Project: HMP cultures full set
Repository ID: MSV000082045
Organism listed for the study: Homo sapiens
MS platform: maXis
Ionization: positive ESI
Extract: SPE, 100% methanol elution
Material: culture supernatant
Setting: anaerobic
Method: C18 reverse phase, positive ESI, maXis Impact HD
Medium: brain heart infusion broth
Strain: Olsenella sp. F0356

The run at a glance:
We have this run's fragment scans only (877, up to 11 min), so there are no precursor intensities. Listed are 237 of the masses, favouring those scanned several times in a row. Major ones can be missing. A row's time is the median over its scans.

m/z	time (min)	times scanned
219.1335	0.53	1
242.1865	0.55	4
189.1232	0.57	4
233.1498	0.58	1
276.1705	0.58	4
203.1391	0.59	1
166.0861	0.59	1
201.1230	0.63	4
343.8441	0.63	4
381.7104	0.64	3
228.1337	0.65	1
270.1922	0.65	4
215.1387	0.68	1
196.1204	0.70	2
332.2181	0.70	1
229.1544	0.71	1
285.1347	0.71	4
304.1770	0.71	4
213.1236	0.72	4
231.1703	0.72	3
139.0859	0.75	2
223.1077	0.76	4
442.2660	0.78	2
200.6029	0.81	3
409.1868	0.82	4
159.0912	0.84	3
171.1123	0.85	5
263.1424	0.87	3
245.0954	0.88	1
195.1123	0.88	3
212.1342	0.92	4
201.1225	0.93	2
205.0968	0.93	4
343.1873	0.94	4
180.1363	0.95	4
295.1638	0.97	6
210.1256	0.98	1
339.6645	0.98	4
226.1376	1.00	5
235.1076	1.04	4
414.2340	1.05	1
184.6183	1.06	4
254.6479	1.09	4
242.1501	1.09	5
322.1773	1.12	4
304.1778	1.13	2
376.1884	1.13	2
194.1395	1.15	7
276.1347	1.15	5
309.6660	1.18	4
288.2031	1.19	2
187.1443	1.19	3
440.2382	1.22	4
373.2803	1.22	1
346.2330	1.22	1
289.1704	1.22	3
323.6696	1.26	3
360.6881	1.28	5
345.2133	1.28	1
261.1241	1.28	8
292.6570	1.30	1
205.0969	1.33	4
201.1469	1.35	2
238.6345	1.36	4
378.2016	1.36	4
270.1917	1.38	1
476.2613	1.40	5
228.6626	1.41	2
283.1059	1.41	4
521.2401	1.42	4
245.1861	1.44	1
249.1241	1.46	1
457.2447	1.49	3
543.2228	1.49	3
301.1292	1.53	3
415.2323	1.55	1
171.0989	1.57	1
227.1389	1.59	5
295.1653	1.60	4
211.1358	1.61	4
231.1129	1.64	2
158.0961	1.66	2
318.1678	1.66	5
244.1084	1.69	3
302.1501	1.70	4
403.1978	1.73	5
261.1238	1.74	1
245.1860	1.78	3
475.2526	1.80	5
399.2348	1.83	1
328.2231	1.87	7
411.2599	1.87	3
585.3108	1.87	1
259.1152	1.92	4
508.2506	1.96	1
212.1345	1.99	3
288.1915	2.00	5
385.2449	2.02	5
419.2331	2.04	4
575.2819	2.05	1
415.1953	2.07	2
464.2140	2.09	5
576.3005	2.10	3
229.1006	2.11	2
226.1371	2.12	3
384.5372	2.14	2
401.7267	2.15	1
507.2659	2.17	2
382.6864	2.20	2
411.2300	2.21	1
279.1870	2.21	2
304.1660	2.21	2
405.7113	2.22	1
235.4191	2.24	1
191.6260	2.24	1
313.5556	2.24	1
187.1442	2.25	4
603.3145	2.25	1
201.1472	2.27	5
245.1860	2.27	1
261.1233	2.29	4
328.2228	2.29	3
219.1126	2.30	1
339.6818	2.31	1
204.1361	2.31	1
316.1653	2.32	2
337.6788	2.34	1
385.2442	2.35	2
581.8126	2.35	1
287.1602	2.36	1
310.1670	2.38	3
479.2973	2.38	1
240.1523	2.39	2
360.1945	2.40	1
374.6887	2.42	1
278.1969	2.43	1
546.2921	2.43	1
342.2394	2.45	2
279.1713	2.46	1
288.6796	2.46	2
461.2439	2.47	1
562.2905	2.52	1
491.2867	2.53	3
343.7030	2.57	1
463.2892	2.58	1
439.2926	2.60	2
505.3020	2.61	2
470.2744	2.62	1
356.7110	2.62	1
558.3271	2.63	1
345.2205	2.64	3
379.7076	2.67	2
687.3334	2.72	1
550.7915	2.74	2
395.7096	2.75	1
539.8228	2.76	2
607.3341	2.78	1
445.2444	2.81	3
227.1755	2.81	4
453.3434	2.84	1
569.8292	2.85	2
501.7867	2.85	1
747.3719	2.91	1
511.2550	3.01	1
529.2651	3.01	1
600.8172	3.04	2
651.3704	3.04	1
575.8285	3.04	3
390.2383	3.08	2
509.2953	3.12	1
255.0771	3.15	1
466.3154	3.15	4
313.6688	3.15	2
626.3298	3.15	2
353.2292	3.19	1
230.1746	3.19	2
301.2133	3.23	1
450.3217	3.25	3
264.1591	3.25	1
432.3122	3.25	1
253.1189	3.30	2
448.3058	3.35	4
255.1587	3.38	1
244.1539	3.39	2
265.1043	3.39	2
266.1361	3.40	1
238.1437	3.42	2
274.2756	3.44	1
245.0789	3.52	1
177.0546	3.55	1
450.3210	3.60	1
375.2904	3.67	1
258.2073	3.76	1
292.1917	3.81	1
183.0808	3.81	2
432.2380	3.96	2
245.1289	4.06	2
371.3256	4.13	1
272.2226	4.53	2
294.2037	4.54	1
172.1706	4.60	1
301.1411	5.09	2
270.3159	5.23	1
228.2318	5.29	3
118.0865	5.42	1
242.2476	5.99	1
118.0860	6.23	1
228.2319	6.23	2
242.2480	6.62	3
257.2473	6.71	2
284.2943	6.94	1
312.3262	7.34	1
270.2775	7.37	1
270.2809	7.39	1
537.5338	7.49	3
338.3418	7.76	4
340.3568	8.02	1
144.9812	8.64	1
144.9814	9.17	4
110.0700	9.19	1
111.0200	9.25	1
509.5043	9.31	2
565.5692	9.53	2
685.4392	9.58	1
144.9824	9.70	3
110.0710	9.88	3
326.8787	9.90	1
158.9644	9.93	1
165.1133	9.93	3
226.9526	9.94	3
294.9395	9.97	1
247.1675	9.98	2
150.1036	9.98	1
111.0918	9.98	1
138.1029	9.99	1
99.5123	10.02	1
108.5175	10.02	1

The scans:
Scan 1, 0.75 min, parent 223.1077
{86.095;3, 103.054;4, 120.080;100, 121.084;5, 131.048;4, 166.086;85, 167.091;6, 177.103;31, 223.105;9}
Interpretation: [M+H]+ of Glycyl-L-phenylalanine (C11H14N2O3); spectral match. NCC(=O)NC(Cc1ccccc1)C(=O)O. Compound class: Carboxylic acids and derivatives.
Annotated peaks: 103.054: C8H7+ | 131.048: C9H7O+ | 166.086: C9H12NO2+ | 223.105: precursor

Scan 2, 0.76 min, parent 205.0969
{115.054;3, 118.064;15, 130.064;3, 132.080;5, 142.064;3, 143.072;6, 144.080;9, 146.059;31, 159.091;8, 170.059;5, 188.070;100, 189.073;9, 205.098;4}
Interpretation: [M+H]+ of Tryptophan (C11H12N2O2); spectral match. O=C(O)C(N)Cc1c[nH]c2ccccc12 Ambiguous: O=C(O)CNCc1c[nH]c2ccccc12 fits too.
Annotated peaks: 115.054: C9H7+ | 118.064: C8H8N+ | 130.064: C9H8N+ | 132.080: C9H10N+ | 142.064: C10H8N+ | 144.080: C10H10N+ | 146.059: C9H8NO+ | 159.091: C10H11N2+ | 170.059: C11H8NO+ | 188.070: C11H10NO2+ | 205.098: precursor

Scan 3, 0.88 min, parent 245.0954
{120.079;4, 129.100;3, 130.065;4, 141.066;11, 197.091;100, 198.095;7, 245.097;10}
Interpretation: [M+H]+ of C10H16N2O3S; a weak lead is CSCCC1NC(=O)C2CC(O)CN2C1=O or something close to it. Likely class: Carboxylic acids and derivatives.
Annotated peaks: 141.066: C6H9N2O2+ | 197.091: C9H13N2O3+ | 245.097: precursor

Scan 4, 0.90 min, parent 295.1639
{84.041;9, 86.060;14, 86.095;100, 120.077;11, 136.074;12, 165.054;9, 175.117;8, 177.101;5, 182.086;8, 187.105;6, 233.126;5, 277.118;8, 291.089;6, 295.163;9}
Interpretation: [M+H]+ of C15H22N2O4; a weak lead is H-Leu-Tyr-OH, CC(C)CC(N)C(=O)NC(Cc1ccc(O)cc1)C(=O)O or something close to it.
Annotated peaks: 86.060: C4H8NO+ | 86.095: C5H12N+ | 165.054: C9H9O3+ | 177.101: C10H13N2O+ | 233.126: C13H17N2O2+ | 295.163: precursor

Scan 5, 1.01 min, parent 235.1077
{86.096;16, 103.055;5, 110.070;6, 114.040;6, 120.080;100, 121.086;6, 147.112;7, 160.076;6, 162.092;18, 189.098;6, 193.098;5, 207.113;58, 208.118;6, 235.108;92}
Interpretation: Likely CYCLO(-PHE-SER), O=C1NC(Cc2ccccc2)C(=O)NC1CO or a close isomer (C12H14N2O3, [M+H]+). Likely class: Carboxylic acids and derivatives.
Annotated peaks: 160.076: C10H10NO+ | 162.092: C10H12NO+ | 207.113: C11H15N2O2+ | 235.108: precursor

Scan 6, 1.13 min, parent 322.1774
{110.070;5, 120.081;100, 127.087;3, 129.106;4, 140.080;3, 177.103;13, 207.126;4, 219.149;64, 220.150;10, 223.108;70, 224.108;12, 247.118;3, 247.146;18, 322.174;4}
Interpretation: Likely Val-Phe-Gly, CC(C)C(N)C(=O)NC(Cc1ccccc1)C(=O)NCC(=O)O or a close isomer (C16H23N3O4, [M+H]+). Likely class: Polypeptides.
Annotated peaks: 110.070: C5H8N3+ | 177.103: C10H13N2O+ | 219.149: C13H19N2O+ | 223.108: C11H15N2O3+ | 322.174: precursor

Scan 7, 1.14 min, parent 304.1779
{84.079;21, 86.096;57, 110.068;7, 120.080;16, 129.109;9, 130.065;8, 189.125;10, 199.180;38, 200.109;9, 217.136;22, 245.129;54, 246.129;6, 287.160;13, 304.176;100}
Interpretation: [M+H]+ of C15H21N5O2; a weak lead is N=C(N)NCCCC1NC(=O)C(Cc2ccccc2)NC1=O or something close to it. Likely class: Carboxylic acids and derivatives. A better scan would help confirm this.
Annotated peaks: 86.096: C5H12N+ | 130.065: C9H8N+ | 189.125: C11H15N3+• | 245.129: C14H17N2O2+ | 304.176: precursor

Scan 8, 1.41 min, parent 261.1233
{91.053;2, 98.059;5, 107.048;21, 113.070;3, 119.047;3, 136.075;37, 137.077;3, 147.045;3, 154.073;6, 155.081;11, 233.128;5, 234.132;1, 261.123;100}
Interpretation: Putatively cyclo(tyrosyl-prolyl) (C14H16N2O3, [M+H]+): O=C1C(Cc2ccc(O)cc2)N=C(O)C2CCCN12. Belongs to Organic acids and derivatives > Carboxylic acids and derivatives.
Annotated peaks: 91.053: C7H7+ benzyl/tropylium | 98.059: C5H8NO+ | 107.048: C7H7O+ hydroxybenzyl | 113.070: C5H9N2O+ | 136.075: C8H10NO+ tyrosine immonium | 147.045: C9H7O2+ | 154.073: C7H10N2O2+• | 155.081: C7H11N2O2+ | 233.128: C13H17N2O2+ | 261.123: precursor

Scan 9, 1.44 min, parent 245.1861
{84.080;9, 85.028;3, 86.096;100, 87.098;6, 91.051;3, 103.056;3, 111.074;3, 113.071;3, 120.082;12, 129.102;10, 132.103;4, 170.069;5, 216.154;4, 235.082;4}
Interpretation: Likely H-Ile-Leu-OH, CCC(C)C(N)C(=O)NC(CC(C)C)C(=O)O or a close isomer (C12H24N2O3, [M+H]+). Likely class: Carboxylic acids and derivatives.
Annotated peaks: 84.080: C5H10N+ | 86.096: C5H12N+ | 129.102: C6H13N2O+

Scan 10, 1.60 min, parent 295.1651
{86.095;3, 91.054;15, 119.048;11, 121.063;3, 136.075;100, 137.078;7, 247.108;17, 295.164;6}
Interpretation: H-Tyr-Leu-OH, C15H22N2O4, [M+H]+, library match (level 2). SMILES CC(C)CC(NC(=O)C(N)Cc1ccc(O)cc1)C(=O)O The isomer H-Tyr-Ile-OH (CCC(C)C(NC(=O)C(N)Cc1ccc(O)cc1)C(=O)O) fits about as well.
Annotated peaks: 86.095: C5H12N+ | 91.054: C7H7+ | 119.048: C8H7O+ | 136.075: C8H10NO+ | 295.164: precursor

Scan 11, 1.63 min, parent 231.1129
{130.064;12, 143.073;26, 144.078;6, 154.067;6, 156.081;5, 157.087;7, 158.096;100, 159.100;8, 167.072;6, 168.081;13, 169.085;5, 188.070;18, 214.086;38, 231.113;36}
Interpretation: [M+H]+, C13H14N2O2, CC1NC(C(=O)O)Cc2c1[nH]c1ccccc21, Tetrahydroharman-3-carboxylic acid [level 2]. Belongs to Alkaloids and derivatives > Harmala alkaloids.
Annotated peaks: 130.064: C9H8N+ indolylmethyl (quinolinium) | 143.073: C10H9N+• | 158.096: C11H12N+ | 168.081: C12H10N+ | 188.070: C11H10NO2+ | 214.086: C13H12NO2+ | 231.113: precursor

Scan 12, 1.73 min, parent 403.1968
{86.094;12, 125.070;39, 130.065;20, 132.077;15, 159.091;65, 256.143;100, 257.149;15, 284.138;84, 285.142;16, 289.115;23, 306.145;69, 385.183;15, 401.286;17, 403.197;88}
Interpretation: [M+H]+ of C20H26N4O5; a weak lead is CC(O)C(NC(=O)C(Cc1c[nH]c2ccccc12)NC(=O)C1CCCN1)C(=O)O or something close to it. Likely class: Carboxylic acids and derivatives.
Annotated peaks: 125.070: C6H9N2O+ | 130.065: C9H8N+ | 132.077: C4H10N3O2+ | 159.091: C10H11N2+ | 256.143: C15H18N3O+ | 257.149: C12H21N2O4+ | 284.138: C16H18N3O2+ | 289.115: C15H17N2O4+ | 306.145: C15H20N3O4+ | 385.183: C20H25N4O4+ | 403.197: precursor

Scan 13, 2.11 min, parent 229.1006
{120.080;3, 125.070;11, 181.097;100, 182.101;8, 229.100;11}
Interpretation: [M+H]+ of C10H16N2O2S; a weak lead is cyclo(methionylpropyl), CSCCC1NC(=O)C2CCCN2C1=O or something close to it.
Annotated peaks: 125.070: C6H9N2O+ | 181.097: C9H13N2O2+ | 229.100: precursor

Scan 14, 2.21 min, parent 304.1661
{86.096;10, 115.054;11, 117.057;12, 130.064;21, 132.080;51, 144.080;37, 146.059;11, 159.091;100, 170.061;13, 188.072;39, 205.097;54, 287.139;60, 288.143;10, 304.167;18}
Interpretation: [M+H]+ of C16H21N3O3; a weak lead is tryptophylvaline, CC(C)C(NC(=O)C(N)Cc1c[nH]c2ccccc12)C(=O)O or something close to it. Likely class: Carboxylic acids and derivatives.
Annotated peaks: 86.096: C5H12N+ | 115.054: C9H7+ | 117.057: C8H7N+• | 130.064: C9H8N+ | 132.080: C9H10N+ | 144.080: C10H10N+ | 146.059: C9H8NO+ | 159.091: C10H11N2+ | 205.097: C11H13N2O2+ | 287.139: C16H19N2O3+ | 304.167: precursor

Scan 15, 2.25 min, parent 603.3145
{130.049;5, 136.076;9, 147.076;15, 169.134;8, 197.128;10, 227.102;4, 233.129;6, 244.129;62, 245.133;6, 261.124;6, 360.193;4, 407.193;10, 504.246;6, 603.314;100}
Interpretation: Likely CC(C)C(N)C(=O)N1CCCC1C(=O)NC(Cc1ccc(O)cc1)C(=O)N1CCCC1C(=O)NC(CCC(N)=O)C(=O)O or a close isomer (C29H42N6O8, [M+H]+). Likely class: Polypeptides.
Annotated peaks: 130.049: C5H8NO3+ | 136.076: C8H10NO+ | 147.076: C5H11N2O3+ | 169.134: C9H17N2O+ | 197.128: C10H17N2O2+ | 233.129: C13H17N2O2+ | 603.314: precursor

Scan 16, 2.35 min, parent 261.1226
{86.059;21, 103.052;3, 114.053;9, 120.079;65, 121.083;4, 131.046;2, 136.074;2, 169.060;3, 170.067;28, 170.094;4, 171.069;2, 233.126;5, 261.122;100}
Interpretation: [M+H]+ of C14H16N2O3. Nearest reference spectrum cyclo(Phe-4-Hyp), O=C1NC(Cc2ccccc2)C(=O)N2CC(O)CC12; the fit is partial, so an isomer is as likely.
Annotated peaks: 114.053: C5H8NO2+ | 170.067: C7H10N2O3+• | 233.126: C13H17N2O2+ | 261.122: precursor

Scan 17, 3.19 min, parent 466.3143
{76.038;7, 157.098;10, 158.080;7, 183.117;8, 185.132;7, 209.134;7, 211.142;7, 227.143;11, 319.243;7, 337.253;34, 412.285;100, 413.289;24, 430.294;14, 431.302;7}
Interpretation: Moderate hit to glycocholic acid, CC(CCC(=O)NCC(=O)O)C1CCC2C3C(O)CC4CC(O)CCC4(C)C3CC(O)C12C; C26H43NO6 as [M+H]+. The formula is firmer than the structure.
Annotated peaks: 76.038: C2H6NO2+ | 158.080: C7H12NO3+ | 183.117: C14H15+ | 185.132: C14H17+ | 227.143: C16H19O+ | 337.253: C24H33O+ | 412.285: C26H38NO3+ | 430.294: C26H40NO4+

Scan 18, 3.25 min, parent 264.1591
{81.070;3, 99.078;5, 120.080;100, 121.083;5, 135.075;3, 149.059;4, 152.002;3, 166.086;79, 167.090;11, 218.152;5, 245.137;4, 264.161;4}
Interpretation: [M+H]+ of Phe-C6:0 (C15H21NO3); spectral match. CCCCCC(=O)NC(Cc1ccccc1)C(=O)O.
Annotated peaks: 149.059: C9H9O2+ | 166.086: C9H12NO2+ | 218.152: C14H20NO+ | 264.161: precursor

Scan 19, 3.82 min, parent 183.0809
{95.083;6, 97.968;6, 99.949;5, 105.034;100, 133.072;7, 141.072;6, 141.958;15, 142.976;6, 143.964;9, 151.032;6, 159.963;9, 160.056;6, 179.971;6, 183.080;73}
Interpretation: [M+H]+ of C13H10O, probably Benzophenone, O=C(c1ccccc1)c1ccccc1. Likely class: Benzene and substituted derivatives. A better scan would help confirm this.
Annotated peaks: 105.034: C7H5O+ benzoyl | 183.080: precursor
Structure candidates for C13H10O [M+H]+, most likely first: Benzophenone, O=C(c1ccccc1)c1ccccc1: 0.85 | not listed: 0.15

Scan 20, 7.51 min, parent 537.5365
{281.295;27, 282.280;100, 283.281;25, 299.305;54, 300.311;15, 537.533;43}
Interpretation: [M+H]+ of C34H68N2O2; a weak lead is N-[2-(hexadecanoylamino)ethyl]hexadecanamide, CCCCCCCCCCCCCCCC(=O)NCCNC(=O)CCCCCCCCCCCCCCC or something close to it. Likely class: Fatty Acyls.
Annotated peaks: 281.295: C18H37N2+ | 282.280: C18H36NO+ | 299.305: C18H39N2O+ | 537.533: precursor

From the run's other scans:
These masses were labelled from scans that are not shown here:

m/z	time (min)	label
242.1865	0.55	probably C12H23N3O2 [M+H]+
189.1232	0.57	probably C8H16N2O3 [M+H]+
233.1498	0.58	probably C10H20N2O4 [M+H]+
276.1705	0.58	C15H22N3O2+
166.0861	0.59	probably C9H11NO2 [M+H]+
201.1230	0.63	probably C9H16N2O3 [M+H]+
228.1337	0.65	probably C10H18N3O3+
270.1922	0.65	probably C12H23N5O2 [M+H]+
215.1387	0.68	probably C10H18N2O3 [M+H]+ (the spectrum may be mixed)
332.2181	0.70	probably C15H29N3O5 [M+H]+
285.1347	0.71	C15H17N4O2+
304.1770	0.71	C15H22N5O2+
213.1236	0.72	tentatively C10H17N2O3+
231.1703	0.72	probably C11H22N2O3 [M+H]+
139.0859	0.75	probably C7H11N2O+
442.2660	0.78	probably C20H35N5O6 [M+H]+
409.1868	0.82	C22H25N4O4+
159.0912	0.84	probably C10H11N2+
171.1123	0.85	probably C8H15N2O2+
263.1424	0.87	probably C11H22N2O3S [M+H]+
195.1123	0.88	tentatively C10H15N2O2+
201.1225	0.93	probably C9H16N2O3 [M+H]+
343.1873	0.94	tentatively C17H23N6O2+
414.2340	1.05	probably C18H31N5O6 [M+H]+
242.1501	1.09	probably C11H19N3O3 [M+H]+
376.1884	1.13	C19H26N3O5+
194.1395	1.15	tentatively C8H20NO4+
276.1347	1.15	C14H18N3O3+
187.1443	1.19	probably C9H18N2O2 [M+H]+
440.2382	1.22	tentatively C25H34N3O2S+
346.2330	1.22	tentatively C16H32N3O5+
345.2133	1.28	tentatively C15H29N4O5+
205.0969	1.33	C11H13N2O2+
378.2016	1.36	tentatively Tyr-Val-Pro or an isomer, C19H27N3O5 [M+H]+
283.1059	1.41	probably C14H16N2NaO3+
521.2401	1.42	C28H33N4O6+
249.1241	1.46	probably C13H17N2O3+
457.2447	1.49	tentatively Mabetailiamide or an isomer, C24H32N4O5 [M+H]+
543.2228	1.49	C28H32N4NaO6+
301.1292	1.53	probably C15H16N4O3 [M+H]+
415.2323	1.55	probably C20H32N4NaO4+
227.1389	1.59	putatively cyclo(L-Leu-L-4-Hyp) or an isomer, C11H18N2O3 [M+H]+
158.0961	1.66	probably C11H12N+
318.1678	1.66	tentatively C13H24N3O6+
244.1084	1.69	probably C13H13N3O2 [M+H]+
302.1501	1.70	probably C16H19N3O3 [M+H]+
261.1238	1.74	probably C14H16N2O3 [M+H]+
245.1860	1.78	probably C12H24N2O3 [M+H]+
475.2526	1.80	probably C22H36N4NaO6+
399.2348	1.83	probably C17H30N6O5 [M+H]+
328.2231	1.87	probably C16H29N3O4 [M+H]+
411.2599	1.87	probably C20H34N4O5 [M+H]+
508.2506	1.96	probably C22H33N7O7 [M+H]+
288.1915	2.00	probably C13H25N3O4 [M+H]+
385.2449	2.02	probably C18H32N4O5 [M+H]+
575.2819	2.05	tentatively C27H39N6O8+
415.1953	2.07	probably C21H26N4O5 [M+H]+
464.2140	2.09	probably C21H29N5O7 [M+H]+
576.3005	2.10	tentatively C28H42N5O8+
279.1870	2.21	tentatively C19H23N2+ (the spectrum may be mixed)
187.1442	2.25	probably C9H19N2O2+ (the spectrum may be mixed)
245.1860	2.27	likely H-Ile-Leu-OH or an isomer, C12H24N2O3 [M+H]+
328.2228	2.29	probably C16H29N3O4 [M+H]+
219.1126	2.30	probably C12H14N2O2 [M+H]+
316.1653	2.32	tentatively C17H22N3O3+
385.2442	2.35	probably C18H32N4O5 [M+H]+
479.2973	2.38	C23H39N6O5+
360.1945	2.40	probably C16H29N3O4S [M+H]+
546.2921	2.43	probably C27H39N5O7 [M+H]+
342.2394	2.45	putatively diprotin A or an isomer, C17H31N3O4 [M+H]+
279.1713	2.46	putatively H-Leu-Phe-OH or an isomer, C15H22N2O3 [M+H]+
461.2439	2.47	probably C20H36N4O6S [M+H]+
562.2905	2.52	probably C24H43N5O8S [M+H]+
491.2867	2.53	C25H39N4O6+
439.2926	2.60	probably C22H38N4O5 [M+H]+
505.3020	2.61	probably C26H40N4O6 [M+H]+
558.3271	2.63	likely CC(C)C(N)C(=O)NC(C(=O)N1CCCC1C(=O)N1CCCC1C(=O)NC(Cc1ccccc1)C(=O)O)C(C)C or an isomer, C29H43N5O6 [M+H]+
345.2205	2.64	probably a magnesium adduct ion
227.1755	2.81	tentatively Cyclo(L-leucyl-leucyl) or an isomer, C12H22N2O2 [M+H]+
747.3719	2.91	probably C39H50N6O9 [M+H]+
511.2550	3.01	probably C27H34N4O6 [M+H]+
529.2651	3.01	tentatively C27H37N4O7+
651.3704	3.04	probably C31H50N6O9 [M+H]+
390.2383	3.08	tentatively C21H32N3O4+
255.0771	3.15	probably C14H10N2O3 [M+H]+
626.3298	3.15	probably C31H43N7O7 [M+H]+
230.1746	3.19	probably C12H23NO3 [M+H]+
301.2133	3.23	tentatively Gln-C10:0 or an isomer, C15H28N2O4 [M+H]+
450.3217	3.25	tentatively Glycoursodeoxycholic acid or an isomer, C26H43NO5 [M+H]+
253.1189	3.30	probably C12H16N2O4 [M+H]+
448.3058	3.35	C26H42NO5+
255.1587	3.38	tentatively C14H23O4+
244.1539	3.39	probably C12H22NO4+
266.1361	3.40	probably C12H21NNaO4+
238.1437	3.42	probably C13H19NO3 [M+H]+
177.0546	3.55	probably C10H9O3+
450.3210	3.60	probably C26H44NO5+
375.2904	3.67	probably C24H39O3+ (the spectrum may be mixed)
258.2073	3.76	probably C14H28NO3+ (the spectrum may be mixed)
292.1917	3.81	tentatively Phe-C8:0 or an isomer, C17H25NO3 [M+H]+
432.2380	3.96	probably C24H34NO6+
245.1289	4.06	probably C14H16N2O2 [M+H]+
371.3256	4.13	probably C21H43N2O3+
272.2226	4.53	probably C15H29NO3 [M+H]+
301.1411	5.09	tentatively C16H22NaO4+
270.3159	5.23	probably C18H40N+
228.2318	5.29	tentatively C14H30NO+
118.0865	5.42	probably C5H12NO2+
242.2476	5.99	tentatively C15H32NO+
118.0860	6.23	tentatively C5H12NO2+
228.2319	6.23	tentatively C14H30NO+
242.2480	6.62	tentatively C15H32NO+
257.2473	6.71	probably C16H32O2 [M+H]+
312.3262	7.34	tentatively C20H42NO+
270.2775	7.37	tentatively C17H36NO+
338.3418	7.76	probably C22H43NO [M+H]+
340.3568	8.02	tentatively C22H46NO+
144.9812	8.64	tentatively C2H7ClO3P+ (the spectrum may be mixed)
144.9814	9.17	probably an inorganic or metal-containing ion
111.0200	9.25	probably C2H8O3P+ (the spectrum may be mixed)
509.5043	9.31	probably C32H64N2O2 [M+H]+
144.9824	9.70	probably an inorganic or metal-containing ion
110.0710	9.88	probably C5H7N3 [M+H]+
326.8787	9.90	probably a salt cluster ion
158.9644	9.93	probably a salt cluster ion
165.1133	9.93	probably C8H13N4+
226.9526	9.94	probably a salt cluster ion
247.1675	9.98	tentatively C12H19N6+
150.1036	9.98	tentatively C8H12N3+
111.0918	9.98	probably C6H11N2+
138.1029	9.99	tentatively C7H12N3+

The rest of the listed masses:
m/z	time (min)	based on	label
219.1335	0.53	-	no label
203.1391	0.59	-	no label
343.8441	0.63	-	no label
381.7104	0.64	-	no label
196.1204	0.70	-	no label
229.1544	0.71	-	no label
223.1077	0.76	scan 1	putatively Glycyl-L-phenylalanine, C11H14N2O3 [M+H]+
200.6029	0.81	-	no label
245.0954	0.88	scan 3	tentatively CSCCC1NC(=O)C2CC(O)CN2C1=O or an isomer, C10H16N2O3S [M+H]+
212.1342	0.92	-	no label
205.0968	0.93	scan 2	putatively Tryptophan or an isomer, C11H12N2O2 [M+H]+
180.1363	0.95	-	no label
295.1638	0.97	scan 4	tentatively H-Leu-Tyr-OH or an isomer, C15H22N2O4 [M+H]+
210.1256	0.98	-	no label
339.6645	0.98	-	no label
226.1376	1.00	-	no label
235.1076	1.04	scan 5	likely CYCLO(-PHE-SER) or an isomer, C12H14N2O3 [M+H]+
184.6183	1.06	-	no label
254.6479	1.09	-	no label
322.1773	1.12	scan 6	likely Val-Phe-Gly or an isomer, C16H23N3O4 [M+H]+
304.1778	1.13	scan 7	tentatively N=C(N)NCCCC1NC(=O)C(Cc2ccccc2)NC1=O or an isomer, C15H21N5O2 [M+H]+
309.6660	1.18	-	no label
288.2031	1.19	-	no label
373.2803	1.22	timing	probably [2M+H]+ of the molecule that gives 187.1443 (C9H18N2O2)
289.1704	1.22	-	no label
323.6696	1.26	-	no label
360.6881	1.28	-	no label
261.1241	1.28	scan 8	putatively cyclo(tyrosyl-prolyl), C14H16N2O3 [M+H]+
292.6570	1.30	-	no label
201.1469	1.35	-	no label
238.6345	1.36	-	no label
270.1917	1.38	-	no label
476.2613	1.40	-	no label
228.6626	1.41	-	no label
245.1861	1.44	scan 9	likely H-Ile-Leu-OH or an isomer, C12H24N2O3 [M+H]+
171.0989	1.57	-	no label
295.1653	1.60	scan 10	putatively H-Tyr-Leu-OH or an isomer, C15H22N2O4 [M+H]+
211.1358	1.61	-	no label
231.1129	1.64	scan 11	putatively Tetrahydroharman-3-carboxylic acid, C13H14N2O2 [M+H]+
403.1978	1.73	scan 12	tentatively CC(O)C(NC(=O)C(Cc1c[nH]c2ccccc12)NC(=O)C1CCCN1)C(=O)O or an isomer, C20H26N4O5 [M+H]+
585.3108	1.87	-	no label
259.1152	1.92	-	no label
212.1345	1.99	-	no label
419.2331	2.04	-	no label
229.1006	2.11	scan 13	tentatively cyclo(methionylpropyl) or an isomer, C10H16N2O2S [M+H]+
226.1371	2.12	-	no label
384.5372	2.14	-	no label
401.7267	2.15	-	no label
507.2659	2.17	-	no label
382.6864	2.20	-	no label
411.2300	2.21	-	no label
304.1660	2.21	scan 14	tentatively tryptophylvaline or an isomer, C16H21N3O3 [M+H]+
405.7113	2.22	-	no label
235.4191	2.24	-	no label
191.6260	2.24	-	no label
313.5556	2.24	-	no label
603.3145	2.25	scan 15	likely CC(C)C(N)C(=O)N1CCCC1C(=O)NC(Cc1ccc(O)cc1)C(=O)N1CCCC1C(=O)NC(CCC(N)=O)C(=O)O or an isomer, C29H42N6O8 [M+H]+
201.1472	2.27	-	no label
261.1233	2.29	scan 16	tentatively cyclo(Phe-4-Hyp) or an isomer, C14H16N2O3 [M+H]+
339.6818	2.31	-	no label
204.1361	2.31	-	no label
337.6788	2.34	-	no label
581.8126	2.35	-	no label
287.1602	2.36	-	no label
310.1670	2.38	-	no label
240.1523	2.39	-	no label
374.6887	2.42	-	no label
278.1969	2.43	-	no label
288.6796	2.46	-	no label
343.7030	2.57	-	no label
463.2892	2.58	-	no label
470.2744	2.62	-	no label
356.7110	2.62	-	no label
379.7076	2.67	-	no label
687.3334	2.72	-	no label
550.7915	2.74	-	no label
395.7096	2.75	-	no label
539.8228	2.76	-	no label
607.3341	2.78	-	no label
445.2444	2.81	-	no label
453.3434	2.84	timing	probably [2M+H]+ of the molecule that gives 227.1755 (tentatively Cyclo(L-leucyl-leucyl) or an isomer)
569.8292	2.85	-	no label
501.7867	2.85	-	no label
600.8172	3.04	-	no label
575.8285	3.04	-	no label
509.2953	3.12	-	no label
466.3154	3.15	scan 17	tentatively glycocholic acid or an isomer, C26H43NO6 [M+H]+
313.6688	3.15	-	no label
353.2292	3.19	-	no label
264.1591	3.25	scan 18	putatively Phe-C6:0, C15H21NO3 [M+H]+
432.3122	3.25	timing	probably [M+H-H2O]+ of the molecule that gives 450.3217 (tentatively Glycoursodeoxycholic acid or an isomer)
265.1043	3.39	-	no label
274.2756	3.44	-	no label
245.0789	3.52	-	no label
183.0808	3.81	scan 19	likely Benzophenone, C13H10O [M+H]+, usually a lab contaminant
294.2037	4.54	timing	probably [M+Na]+ of the molecule that gives 272.2226 (C15H29NO3)
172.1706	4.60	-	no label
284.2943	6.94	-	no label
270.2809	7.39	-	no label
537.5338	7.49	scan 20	tentatively N-[2-(hexadecanoylamino)ethyl]hexadecanamide or an isomer, C34H68N2O2 [M+H]+, usually a lab contaminant
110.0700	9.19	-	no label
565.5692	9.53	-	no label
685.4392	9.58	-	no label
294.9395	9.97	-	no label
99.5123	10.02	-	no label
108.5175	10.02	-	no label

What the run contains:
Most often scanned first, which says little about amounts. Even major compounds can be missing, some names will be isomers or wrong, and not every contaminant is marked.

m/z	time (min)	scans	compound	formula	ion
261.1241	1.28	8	putatively cyclo(tyrosyl-prolyl)	C14H16N2O3	[M+H]+
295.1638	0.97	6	tentatively H-Leu-Tyr-OH or an isomer	C15H22N2O4	[M+H]+
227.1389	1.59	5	putatively cyclo(L-Leu-L-4-Hyp) or an isomer	C11H18N2O3	[M+H]+
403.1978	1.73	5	tentatively CC(O)C(NC(=O)C(Cc1c[nH]c2ccccc12)NC(=O)C1CCCN1)C(=O)O or an isomer	C20H26N4O5	[M+H]+
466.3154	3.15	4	tentatively glycocholic acid or an isomer	C26H43NO6	[M+H]+
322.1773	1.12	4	likely Val-Phe-Gly or an isomer	C16H23N3O4	[M+H]+
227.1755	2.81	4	tentatively Cyclo(L-leucyl-leucyl) or an isomer	C12H22N2O2	[M+H]+
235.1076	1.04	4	likely CYCLO(-PHE-SER) or an isomer	C12H14N2O3	[M+H]+
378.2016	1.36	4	tentatively Tyr-Val-Pro or an isomer	C19H27N3O5	[M+H]+
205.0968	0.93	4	putatively Tryptophan or an isomer	C11H12N2O2	[M+H]+
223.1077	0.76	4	putatively Glycyl-L-phenylalanine	C11H14N2O3	[M+H]+
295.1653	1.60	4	putatively H-Tyr-Leu-OH or an isomer	C15H22N2O4	[M+H]+
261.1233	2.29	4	tentatively cyclo(Phe-4-Hyp) or an isomer	C14H16N2O3	[M+H]+
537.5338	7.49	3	tentatively N-[2-(hexadecanoylamino)ethyl]hexadecanamide or an isomer, usually a lab contaminant	C34H68N2O2	[M+H]+
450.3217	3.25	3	tentatively Glycoursodeoxycholic acid or an isomer	C26H43NO5	[M+H]+
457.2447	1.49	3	tentatively Mabetailiamide or an isomer	C24H32N4O5	[M+H]+
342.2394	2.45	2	putatively diprotin A or an isomer	C17H31N3O4	[M+H]+
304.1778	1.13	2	tentatively N=C(N)NCCCC1NC(=O)C(Cc2ccccc2)NC1=O or an isomer	C15H21N5O2	[M+H]+
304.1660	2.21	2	tentatively tryptophylvaline or an isomer	C16H21N3O3	[M+H]+
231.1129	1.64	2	putatively Tetrahydroharman-3-carboxylic acid	C13H14N2O2	[M+H]+
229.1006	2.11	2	tentatively cyclo(methionylpropyl) or an isomer	C10H16N2O2S	[M+H]+
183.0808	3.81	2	likely Benzophenone, usually a lab contaminant	C13H10O	[M+H]+
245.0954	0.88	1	tentatively CSCCC1NC(=O)C2CC(O)CN2C1=O or an isomer	C10H16N2O3S	[M+H]+
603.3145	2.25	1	likely CC(C)C(N)C(=O)N1CCCC1C(=O)NC(Cc1ccc(O)cc1)C(=O)N1CCCC1C(=O)NC(CCC(N)=O)C(=O)O or an isomer	C29H42N6O8	[M+H]+
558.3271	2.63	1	likely CC(C)C(N)C(=O)NC(C(=O)N1CCCC1C(=O)N1CCCC1C(=O)NC(Cc1ccccc1)C(=O)O)C(C)C or an isomer	C29H43N5O6	[M+H]+
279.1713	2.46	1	putatively H-Leu-Phe-OH or an isomer	C15H22N2O3	[M+H]+
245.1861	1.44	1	likely H-Ile-Leu-OH or an isomer	C12H24N2O3	[M+H]+
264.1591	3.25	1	putatively Phe-C6:0	C15H21NO3	[M+H]+
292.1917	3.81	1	tentatively Phe-C8:0 or an isomer	C17H25NO3	[M+H]+
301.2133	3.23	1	tentatively Gln-C10:0 or an isomer	C15H28N2O4	[M+H]+